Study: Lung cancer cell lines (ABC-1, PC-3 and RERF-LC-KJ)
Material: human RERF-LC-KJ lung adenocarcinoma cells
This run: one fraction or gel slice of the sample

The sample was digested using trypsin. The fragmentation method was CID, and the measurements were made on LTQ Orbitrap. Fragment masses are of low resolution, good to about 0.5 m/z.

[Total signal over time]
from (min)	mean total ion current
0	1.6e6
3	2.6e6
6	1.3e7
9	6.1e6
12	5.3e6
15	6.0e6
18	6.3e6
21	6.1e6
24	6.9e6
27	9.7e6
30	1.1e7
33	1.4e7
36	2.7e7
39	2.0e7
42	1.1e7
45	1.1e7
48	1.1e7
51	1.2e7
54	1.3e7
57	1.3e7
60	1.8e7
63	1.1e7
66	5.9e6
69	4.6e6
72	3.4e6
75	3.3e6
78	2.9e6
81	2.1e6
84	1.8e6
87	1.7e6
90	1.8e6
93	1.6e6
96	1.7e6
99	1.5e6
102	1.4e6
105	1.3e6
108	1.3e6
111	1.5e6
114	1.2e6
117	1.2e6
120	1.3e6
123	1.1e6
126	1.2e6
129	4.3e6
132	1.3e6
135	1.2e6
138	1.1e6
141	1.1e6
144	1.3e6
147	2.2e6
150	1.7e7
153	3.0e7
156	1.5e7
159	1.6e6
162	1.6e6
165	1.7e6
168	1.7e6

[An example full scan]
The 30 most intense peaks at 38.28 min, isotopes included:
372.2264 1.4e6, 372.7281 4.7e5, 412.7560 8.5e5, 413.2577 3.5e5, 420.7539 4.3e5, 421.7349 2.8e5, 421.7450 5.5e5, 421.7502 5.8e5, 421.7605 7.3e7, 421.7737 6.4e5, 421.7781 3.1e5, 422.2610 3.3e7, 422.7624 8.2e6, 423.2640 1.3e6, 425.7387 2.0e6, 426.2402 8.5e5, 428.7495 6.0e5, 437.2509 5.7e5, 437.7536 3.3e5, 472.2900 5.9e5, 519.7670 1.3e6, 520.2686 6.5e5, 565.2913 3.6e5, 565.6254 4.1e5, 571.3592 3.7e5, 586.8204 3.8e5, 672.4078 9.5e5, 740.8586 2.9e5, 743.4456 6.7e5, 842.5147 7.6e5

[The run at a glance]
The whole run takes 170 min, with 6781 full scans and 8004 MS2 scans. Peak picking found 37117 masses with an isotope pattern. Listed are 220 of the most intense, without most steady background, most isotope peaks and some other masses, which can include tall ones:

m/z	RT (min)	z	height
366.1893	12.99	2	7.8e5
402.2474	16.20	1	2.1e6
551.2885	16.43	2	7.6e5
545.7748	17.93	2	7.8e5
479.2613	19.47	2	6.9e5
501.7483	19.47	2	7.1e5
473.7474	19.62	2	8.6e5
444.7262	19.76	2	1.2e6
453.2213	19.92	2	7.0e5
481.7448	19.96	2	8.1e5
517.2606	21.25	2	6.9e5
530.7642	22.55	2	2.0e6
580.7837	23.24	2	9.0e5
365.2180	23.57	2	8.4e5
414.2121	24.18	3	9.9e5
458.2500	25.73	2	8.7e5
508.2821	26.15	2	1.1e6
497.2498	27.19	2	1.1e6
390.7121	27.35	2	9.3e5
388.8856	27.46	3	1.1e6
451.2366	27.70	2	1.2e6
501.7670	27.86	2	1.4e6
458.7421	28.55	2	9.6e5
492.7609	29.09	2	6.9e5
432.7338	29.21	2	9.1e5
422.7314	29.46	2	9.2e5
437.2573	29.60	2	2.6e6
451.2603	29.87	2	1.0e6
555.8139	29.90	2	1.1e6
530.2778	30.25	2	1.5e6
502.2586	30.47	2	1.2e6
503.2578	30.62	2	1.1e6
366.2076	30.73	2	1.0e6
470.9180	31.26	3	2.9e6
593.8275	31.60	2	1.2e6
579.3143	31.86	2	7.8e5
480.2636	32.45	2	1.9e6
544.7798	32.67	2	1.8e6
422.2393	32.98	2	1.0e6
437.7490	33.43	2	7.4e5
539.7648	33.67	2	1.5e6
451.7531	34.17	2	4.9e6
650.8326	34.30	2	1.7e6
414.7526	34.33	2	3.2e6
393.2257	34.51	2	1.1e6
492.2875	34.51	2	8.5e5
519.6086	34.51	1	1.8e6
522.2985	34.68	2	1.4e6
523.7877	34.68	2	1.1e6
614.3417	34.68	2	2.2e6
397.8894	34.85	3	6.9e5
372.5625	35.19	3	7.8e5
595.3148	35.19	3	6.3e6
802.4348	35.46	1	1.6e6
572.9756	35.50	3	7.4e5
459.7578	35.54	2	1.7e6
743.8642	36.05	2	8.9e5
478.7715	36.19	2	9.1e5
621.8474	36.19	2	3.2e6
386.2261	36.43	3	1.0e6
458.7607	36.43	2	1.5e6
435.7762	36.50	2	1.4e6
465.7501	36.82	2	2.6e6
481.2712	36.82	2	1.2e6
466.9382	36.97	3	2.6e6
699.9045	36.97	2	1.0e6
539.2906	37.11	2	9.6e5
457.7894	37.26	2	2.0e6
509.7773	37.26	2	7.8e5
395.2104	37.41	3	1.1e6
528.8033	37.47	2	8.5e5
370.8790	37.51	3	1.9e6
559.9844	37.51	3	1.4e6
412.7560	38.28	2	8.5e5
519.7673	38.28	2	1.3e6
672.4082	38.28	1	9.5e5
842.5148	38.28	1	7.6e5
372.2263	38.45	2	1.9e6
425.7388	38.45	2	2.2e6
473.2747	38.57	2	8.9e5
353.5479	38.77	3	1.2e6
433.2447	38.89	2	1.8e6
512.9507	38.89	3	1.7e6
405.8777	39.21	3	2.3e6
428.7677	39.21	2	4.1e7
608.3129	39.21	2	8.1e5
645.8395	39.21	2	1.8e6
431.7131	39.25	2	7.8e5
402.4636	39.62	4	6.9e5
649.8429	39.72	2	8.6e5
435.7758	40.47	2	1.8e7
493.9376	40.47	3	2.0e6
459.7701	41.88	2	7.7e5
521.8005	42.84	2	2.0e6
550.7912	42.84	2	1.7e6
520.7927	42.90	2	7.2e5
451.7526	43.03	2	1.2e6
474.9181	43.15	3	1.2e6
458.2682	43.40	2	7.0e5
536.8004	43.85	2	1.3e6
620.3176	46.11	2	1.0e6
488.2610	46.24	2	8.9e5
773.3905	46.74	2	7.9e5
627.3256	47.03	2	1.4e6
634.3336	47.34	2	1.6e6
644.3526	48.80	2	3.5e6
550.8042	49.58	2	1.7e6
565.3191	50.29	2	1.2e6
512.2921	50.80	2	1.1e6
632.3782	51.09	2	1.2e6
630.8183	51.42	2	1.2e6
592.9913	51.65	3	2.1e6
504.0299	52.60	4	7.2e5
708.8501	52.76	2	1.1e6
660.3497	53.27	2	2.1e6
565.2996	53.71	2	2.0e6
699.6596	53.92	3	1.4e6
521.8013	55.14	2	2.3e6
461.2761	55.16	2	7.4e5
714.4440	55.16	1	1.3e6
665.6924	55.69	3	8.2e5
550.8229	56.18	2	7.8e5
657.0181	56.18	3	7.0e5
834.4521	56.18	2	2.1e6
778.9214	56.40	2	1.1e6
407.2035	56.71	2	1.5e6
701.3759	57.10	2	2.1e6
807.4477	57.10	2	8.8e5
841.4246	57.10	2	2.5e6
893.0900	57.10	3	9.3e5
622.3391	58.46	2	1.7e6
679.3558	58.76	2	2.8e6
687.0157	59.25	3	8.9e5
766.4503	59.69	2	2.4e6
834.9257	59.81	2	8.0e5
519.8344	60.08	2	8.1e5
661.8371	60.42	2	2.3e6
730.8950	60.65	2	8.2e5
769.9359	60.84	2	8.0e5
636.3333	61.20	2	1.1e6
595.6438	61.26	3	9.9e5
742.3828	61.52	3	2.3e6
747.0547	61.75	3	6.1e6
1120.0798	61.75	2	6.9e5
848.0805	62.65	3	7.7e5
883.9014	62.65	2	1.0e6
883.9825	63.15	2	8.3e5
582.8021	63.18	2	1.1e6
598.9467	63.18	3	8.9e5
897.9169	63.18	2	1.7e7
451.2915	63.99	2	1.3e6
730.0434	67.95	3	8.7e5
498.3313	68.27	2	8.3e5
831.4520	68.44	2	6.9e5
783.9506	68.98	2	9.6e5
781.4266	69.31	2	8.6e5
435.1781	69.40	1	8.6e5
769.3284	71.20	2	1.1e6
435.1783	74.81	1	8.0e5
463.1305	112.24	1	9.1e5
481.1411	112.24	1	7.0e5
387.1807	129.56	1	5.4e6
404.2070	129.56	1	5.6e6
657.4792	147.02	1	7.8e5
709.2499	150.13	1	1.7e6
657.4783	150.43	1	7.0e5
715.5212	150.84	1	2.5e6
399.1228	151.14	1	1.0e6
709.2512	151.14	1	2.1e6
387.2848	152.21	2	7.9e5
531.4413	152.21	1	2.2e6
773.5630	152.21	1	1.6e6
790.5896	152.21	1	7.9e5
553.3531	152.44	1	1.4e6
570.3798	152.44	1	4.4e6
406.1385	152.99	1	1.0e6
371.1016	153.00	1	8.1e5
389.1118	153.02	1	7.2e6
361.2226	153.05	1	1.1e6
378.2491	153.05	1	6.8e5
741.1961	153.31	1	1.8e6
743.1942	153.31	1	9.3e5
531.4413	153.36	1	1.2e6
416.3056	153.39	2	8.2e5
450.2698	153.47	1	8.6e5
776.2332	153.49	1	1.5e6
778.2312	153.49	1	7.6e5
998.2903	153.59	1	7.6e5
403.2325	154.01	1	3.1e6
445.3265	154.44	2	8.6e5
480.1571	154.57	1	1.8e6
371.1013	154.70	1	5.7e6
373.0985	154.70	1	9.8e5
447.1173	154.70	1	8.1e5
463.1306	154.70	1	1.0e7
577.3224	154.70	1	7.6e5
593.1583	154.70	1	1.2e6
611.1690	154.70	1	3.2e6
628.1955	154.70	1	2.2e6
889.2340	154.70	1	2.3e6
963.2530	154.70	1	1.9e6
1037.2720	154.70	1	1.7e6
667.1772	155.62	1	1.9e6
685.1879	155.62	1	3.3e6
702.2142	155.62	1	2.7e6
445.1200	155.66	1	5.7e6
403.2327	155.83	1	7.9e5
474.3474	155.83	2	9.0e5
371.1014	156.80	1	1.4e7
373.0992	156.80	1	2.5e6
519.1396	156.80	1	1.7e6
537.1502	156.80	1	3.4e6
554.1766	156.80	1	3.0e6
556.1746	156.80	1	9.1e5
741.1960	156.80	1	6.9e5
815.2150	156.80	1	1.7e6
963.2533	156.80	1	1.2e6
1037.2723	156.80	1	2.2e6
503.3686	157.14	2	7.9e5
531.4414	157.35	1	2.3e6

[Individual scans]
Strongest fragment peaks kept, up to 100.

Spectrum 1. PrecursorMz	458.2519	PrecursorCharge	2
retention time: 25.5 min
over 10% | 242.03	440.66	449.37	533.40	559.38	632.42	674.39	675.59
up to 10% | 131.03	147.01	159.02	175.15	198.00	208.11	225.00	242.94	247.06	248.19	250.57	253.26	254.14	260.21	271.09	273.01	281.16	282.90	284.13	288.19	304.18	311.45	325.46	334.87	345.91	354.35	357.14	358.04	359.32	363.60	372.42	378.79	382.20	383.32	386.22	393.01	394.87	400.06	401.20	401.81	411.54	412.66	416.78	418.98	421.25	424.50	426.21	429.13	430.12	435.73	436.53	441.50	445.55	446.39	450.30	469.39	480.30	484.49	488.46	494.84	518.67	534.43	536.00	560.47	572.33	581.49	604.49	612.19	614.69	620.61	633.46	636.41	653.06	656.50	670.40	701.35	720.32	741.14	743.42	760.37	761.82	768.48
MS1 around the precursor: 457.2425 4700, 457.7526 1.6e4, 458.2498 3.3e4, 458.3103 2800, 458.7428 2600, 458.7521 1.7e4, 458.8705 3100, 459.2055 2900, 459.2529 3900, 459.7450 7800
Call: LQDAEIAR
Estimated probability: 99%
Source protein: Protein S100-A6 (S100A6, P06703)
What each peak is:
  674.39 y6
  449.37 p-H2O 2+
  675.59 y6 13C
  242.03 b2
  559.38 y5
  401.81 y7 2+
  357.14 b3
  359.32 y3
  175.15 y1
  670.40 b6
  560.47 y5 13C
  358.04 b3 13C

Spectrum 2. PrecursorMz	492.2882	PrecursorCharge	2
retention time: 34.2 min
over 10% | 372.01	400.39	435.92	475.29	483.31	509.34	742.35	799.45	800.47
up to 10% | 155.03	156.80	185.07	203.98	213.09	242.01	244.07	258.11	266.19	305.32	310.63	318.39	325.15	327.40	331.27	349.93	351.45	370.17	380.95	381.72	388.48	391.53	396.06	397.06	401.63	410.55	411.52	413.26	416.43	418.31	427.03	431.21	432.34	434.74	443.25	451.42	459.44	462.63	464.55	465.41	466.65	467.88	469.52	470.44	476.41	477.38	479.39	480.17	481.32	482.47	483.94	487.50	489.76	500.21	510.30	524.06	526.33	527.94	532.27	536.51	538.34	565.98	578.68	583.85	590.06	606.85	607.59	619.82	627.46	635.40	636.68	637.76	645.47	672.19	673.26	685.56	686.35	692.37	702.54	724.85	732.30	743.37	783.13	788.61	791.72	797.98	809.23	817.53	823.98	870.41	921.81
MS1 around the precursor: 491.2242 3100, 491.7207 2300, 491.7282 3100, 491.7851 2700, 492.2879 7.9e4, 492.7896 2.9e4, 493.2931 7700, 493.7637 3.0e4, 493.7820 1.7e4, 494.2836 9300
Call: IAGPGLGSGVR
Estimated probability: 99%
Source protein: Filamin-B (FLNB, O75369)
What each peak is:
  400.39 y9 2+
  475.29 y5
  799.45 y9
  372.01 y8 2+
  435.92 y10 2+
  483.31 p-H2O 2+
  509.34 b6
  742.35 y8
  800.47 y9 13C
  185.07 b2
  481.32 a6
  476.41 y5 13C
  870.41 y10
  418.31 y4
  635.40 b8-H2O
  242.01 b3
  645.47 y7
  331.27 y3
  510.30 b6 13C
  743.37 y8 13C

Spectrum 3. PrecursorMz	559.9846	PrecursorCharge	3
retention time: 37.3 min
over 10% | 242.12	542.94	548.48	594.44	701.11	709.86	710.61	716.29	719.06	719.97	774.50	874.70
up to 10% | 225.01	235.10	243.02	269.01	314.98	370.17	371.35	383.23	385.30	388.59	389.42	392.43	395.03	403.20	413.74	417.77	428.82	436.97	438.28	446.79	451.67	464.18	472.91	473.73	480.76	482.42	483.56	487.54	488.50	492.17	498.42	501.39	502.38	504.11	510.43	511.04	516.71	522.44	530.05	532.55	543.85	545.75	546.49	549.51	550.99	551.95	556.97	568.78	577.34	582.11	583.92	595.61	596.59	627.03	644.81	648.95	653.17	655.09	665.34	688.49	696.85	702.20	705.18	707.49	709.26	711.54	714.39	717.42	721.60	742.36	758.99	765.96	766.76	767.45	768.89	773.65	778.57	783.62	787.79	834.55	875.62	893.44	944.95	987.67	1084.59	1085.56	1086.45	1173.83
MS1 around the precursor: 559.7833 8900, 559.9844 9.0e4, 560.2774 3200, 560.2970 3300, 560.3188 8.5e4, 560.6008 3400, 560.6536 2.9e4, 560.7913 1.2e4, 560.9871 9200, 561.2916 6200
Call: LQQSHPLSATQIQVK
Estimated probability: 99%
Source protein: Spectrin alpha chain, non-erythrocytic 1 (SPTAN1, Q13813)
What each peak is:
  719.06 y13 2+
  709.86 y13-H2O 2+
  542.94 y10 2+
  874.70 y8
  594.44 b5
  242.12 b2
  716.29 y6
  487.54 y4
  655.09 y12 2+
  766.76 b14 2+
  1084.59 y10
  595.61 b5 13C
  1085.56 y10 13C
  717.42 y6 13C
  370.17 b3
  875.62 y8 13C
  987.67 y9
  488.50 y4 13C

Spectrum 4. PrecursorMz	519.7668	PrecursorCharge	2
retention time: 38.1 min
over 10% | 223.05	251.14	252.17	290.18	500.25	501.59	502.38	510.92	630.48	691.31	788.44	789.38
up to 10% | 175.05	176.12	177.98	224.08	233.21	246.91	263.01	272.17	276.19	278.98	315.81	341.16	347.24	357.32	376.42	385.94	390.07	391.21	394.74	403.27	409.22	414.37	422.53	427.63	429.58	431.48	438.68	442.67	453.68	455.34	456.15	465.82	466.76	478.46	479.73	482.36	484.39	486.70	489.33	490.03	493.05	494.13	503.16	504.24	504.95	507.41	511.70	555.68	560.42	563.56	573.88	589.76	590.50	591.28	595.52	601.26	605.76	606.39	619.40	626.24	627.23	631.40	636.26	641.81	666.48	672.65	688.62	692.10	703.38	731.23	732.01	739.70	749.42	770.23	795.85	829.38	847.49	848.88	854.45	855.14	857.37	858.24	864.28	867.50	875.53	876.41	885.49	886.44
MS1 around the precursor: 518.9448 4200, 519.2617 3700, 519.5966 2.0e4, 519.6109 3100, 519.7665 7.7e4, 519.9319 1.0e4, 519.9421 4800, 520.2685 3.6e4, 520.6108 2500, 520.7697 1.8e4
Call: YSGTLNLDR
Estimated probability: 99%
Source protein: Fatty acid synthase (FASN, P49327)
What each peak is:
  510.92 p-H2O 2+
  788.44 y7
  223.05 a2
  251.14 b2
  630.48 y5
  500.25 y4-NH3
  290.18 y2 or b3-H2O
  789.38 y7 13C
  504.24 b5-H2O
  631.40 y5 13C
  403.27 y3
  391.21 b4-H2O
  175.05 y1
  409.22 b4
  636.26 b6
  875.53 y8
  876.41 y8 13C
  272.17 y2-H2O
  233.21 b2-H2O
  749.42 b7

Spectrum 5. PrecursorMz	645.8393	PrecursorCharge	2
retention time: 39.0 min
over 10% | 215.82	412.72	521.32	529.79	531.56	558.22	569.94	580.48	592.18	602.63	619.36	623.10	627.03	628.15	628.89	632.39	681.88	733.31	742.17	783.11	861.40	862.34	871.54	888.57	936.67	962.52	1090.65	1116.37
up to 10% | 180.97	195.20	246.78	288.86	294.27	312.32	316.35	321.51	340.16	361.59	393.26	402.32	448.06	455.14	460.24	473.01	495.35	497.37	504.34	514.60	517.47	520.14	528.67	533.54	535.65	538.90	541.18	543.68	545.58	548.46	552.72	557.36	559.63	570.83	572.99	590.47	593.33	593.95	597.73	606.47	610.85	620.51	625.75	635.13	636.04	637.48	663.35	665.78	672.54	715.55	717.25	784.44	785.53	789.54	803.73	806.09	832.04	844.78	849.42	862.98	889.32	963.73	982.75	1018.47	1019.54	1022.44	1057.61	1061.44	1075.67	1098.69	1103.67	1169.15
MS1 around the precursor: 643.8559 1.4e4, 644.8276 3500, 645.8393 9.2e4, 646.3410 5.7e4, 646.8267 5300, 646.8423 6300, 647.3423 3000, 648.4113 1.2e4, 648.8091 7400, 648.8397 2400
Call: NTLTQTTENLR
Estimated probability: 99%
Source protein: Desmoplakin (DSP, P15924)
What each peak is:
  861.40 y7
  962.52 y8
  632.39 y5
  1116.37 b10
  558.22 b5
  862.34 y7 13C
  733.31 y6
  215.82 b2
  1075.67 y9
  312.32 b3-NH3
  541.18 b5-NH3
  1057.61 y9-H2O
  889.32 b8

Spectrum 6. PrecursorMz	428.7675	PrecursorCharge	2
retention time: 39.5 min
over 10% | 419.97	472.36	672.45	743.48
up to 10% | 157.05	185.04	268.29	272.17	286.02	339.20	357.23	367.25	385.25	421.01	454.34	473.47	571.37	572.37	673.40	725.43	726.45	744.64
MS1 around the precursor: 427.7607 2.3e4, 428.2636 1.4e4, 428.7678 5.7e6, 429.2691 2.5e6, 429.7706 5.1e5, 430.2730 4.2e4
Call: VTIASLPR
Estimated probability: 70%
Alternatives: other (confidence 30%)
Source protein: Inositol 1,4,5-triphosphate receptor associated 2 (IRAG2, Q12912), if the peptide is right
What each peak is:
  419.97 p-H2O 2+
  472.36 y4 or b5
  385.25 y3 or b4
  272.17 y2

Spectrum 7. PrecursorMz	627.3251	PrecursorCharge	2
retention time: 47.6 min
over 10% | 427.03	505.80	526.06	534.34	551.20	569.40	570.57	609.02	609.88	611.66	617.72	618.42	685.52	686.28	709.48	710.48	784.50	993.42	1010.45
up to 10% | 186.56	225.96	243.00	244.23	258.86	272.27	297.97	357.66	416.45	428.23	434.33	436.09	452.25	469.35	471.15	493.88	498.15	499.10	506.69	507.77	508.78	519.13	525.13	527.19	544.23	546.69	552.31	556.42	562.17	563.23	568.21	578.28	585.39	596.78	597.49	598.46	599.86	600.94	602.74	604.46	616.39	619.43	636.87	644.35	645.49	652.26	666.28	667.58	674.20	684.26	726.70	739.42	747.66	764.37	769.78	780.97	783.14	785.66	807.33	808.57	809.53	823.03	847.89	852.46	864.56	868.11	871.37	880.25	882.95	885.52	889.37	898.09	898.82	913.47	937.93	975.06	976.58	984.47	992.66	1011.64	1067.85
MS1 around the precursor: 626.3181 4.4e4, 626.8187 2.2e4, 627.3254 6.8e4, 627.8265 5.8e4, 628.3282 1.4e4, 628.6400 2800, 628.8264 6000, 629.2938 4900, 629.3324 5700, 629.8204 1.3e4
Call: GEGPEVDVNLPK
Estimated probability: 99%
Source protein: Neuroblast differentiation-associated protein AHNAK (AHNAK, Q09666)
What each peak is:
  534.34 y10 2+
  618.42 p-H2O 2+
  1010.45 y9 or b10
  685.52 y6
  569.40 b6
  505.80 y9 2+
  784.50 y7
  993.42 b10-NH3 or y9-NH3
  551.20 b6-H2O
  471.15 y4
  452.25 b5-H2O
  785.66 y7 13C
  666.28 b7-H2O
  684.26 b7
  913.47 y8

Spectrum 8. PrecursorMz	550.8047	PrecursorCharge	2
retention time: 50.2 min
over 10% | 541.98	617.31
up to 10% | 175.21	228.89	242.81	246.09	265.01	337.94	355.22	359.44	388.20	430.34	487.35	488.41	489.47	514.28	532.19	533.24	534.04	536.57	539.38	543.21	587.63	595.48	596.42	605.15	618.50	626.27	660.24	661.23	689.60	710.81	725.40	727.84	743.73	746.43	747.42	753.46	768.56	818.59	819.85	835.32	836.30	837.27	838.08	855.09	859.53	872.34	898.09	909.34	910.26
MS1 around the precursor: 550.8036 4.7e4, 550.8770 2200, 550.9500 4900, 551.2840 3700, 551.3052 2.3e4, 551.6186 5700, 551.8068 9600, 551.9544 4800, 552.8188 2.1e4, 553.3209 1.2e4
Call: QLLEEELAR
Estimated probability: 99%
Source protein: Plectin (PLEC, Q15149)
What each peak is:
  541.98 p-H2O 2+
  617.31 y5
  725.40 b6-NH3
  859.53 y7
  430.34 y7 2+
  746.43 y6
  246.09 y2
  175.21 y1
  355.22 b3
  596.42 b5-NH3
  618.50 y5 13C
  747.42 y6 13C

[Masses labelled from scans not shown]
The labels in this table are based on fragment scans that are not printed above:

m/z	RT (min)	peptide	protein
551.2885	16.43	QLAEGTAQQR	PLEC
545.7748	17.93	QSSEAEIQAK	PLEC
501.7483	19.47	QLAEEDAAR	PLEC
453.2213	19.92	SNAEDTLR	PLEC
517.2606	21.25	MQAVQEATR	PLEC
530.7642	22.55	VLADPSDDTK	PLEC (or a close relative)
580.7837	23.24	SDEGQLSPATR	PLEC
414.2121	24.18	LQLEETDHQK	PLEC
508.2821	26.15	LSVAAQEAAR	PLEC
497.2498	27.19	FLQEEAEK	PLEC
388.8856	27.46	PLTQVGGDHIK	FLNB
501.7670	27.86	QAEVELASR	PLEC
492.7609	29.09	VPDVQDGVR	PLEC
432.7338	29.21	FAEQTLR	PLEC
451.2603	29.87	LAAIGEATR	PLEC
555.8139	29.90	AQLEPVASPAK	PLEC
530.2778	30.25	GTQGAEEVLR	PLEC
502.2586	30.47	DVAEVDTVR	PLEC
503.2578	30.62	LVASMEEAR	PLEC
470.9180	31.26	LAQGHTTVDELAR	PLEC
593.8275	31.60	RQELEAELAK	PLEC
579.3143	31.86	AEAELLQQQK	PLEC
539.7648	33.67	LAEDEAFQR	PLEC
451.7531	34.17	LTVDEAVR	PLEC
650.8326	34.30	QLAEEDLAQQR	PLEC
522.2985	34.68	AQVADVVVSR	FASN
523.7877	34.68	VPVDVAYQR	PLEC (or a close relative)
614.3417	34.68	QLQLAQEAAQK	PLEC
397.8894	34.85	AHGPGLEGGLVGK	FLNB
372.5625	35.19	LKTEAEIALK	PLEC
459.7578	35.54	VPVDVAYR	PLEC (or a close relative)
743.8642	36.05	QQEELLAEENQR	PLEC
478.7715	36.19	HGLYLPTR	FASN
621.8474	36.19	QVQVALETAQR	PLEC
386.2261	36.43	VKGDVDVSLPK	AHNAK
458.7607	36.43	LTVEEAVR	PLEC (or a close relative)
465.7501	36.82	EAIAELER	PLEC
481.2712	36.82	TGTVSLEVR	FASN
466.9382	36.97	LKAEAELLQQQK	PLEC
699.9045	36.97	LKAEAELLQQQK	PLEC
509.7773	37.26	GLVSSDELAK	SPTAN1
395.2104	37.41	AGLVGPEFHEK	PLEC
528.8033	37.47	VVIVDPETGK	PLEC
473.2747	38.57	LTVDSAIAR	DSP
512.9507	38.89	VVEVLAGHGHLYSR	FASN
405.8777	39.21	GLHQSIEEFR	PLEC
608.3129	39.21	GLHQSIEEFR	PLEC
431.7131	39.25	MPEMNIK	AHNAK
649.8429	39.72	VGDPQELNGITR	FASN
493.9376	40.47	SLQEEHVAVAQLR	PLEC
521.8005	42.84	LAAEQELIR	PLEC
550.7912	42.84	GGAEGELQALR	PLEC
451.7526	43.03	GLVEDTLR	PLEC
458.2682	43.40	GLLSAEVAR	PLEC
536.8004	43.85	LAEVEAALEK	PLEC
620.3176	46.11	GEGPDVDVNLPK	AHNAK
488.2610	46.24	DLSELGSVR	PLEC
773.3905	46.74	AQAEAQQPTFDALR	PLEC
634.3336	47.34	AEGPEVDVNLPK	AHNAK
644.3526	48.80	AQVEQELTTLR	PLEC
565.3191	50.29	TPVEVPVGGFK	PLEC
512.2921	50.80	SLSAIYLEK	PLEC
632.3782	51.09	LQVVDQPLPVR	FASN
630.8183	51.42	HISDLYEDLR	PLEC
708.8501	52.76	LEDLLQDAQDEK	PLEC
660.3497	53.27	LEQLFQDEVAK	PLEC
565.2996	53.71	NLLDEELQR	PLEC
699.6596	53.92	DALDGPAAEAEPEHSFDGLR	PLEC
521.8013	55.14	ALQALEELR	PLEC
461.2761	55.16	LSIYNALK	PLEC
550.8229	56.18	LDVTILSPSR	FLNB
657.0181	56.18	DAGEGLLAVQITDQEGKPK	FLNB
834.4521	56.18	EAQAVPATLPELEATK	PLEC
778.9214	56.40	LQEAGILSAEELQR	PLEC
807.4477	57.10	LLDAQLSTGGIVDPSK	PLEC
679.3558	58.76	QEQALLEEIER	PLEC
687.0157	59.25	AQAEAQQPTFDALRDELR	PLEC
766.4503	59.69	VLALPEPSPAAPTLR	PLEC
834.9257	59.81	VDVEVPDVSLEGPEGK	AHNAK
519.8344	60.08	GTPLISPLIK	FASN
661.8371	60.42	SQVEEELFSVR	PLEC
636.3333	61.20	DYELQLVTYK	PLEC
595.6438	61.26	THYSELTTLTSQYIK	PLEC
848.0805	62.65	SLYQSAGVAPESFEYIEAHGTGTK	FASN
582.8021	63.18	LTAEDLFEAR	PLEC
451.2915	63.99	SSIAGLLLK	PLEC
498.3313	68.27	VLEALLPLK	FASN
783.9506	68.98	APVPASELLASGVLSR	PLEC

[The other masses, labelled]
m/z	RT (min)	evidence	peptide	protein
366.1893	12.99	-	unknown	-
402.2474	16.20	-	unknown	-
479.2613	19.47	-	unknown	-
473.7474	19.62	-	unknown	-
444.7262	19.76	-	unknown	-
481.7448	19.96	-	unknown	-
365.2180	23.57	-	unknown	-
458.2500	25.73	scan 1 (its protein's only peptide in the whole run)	LQDAEIAR	S100A6 (rests on one peptide)
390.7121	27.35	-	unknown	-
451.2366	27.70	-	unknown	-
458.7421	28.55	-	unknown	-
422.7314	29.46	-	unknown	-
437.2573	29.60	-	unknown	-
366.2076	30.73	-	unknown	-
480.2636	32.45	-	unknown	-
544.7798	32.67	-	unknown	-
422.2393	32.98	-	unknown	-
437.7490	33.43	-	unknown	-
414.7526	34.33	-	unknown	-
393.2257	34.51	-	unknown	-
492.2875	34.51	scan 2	IAGPGLGSGVR	FLNB
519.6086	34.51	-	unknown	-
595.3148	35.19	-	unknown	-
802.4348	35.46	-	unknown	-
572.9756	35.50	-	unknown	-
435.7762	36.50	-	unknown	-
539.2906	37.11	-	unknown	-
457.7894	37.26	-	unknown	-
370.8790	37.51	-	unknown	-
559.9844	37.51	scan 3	LQQSHPLSATQIQVK	SPTAN1
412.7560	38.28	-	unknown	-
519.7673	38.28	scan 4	YSGTLNLDR	FASN
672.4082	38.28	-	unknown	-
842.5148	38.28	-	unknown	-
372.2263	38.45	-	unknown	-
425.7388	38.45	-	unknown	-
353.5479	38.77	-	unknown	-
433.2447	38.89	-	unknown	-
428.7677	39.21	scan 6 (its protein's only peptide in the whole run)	VTIASLPR (uncertain)	IRAG2, if the peptide is right (rests on one peptide)
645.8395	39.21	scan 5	NTLTQTTENLR	DSP
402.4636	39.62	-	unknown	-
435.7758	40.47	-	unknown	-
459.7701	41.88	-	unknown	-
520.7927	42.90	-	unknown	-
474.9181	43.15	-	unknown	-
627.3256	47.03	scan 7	GEGPEVDVNLPK	AHNAK
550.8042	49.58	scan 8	QLLEEELAR	PLEC
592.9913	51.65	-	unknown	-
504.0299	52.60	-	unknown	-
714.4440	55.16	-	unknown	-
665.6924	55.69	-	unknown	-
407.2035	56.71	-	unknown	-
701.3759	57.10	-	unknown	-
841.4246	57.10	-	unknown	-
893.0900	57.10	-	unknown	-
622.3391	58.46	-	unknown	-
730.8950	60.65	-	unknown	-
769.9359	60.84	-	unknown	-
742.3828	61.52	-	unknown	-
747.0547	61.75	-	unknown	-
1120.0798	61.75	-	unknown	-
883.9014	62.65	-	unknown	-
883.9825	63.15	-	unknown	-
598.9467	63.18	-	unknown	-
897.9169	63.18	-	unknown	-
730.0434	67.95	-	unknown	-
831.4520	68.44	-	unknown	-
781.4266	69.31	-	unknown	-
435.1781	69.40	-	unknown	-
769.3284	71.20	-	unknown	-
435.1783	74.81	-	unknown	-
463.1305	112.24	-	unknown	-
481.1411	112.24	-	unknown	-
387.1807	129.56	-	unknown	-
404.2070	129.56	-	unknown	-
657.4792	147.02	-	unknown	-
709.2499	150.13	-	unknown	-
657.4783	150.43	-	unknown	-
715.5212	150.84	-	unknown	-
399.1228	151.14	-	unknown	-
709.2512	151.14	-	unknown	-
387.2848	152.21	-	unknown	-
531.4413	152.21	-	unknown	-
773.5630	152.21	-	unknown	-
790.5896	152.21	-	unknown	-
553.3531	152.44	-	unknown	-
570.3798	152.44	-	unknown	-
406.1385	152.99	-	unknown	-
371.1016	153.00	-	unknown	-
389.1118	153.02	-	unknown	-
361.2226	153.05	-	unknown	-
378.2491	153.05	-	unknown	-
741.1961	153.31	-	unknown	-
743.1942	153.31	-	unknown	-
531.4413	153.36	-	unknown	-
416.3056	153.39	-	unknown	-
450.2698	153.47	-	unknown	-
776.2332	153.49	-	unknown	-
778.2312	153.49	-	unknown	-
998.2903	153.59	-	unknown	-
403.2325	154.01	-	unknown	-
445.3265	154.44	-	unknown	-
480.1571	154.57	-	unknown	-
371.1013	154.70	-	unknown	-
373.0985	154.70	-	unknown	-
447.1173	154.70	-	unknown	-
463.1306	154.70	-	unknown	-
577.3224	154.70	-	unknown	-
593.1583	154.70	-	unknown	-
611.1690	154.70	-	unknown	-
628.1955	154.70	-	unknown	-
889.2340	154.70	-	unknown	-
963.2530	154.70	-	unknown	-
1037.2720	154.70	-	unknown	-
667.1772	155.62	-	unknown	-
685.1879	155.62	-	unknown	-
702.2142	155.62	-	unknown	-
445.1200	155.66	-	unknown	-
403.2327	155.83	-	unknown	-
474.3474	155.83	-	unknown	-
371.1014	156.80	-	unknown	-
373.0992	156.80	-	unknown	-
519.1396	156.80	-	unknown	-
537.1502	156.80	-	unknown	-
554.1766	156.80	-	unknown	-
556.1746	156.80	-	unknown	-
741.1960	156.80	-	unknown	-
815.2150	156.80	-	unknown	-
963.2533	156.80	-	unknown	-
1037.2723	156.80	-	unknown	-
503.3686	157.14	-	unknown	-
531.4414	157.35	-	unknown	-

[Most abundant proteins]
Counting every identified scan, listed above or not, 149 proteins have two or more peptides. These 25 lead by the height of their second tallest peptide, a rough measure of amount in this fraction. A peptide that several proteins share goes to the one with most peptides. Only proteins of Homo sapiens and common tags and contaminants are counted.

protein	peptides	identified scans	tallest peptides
Trypsin (P00761, Sus scrofa), a common contaminant	10	35	7.3e7 4.3e6 1.6e6
Plectin (PLEC, Q15149)	252	453	4.9e6 3.5e6 3.2e6
Neuroblast differentiation-associated protein AHNAK (AHNAK, Q09666)	140	172	1.6e6 1.4e6 1.0e6
Fatty acid synthase (FASN, P49327)	73	106	1.7e6 1.4e6 1.3e6
Elongation factor 1-alpha 1 (EEF1A1, P68104) (or a close relative)	12	22	1.5e6 1.3e6 5.5e5
Filamin-B (FLNB, O75369)	76	113	1.1e6 9.9e5 8.5e5
Desmoplakin (DSP, P15924)	79	88	1.8e6 8.9e5 4.7e5
Spectrin alpha chain, non-erythrocytic 1 (SPTAN1, Q13813)	82	99	1.4e6 7.8e5 7.4e5
Ubiquitin-ribosomal protein eL40 fusion protein (UBA52, P62987) (or a close relative)	4	7	8.7e5 6.7e5 3.0e5
Spectrin beta chain, non-erythrocytic 1 (SPTBN1, Q01082)	68	86	5.4e5 4.9e5 3.7e5
Cytoplasmic dynein 1 heavy chain 1 (DYNC1H1, Q14204)	111	132	5.1e5 3.7e5 3.4e5
Protein AHNAK2 (AHNAK2, Q8IVF2)	50	56	4.1e5 3.4e5 2.7e5
Actin, cytoplasmic 2 (ACTG1, P63261) (or a close relative)	11	17	6.4e5 3.2e5 2.4e5
Epiplakin (EPPK1, P58107)	55	64	3.1e5 2.9e5 2.8e5
Myoferlin (MYOF, Q9NZM1)	27	27	3.0e5 2.8e5 1.8e5
Heat shock protein HSP 90-beta (HSP90AB1, P08238)	17	20	4.2e5 2.4e5 1.7e5
Stalled ribosome sensor GCN1 (GCN1, Q92616)	45	51	2.1e5 2.0e5 1.7e5
Amino acid transporter heavy chain SLC3A2 (SLC3A2, P08195)	16	17	2.2e5 2.0e5 1.9e5
Sarcoplasmic/endoplasmic reticulum calcium ATPase 2 (ATP2A2, P16615)	14	17	4.1e5 2.0e5 2.0e5
DNA-dependent protein kinase catalytic subunit (PRKDC, P78527)	56	60	2.9e5 1.8e5 1.3e5
Ribosome-binding protein 1 (RRBP1, Q9P2E9)	17	17	2.5e5 1.8e5 1.3e5
Sodium/potassium-transporting ATPase subunit alpha-1 (ATP1A1, P05023)	16	17	2.0e5 1.7e5 1.6e5
Talin-1 (TLN1, Q9Y490)	17	18	2.1e5 1.6e5 9.0e4
Keratin, type II cytoskeletal 7 (KRT7, P08729)	9	10	1.6e5 1.5e5 5.1e4
L-lactate dehydrogenase A chain (LDHA, P00338)	7	7	3.2e5 1.5e5 1.0e5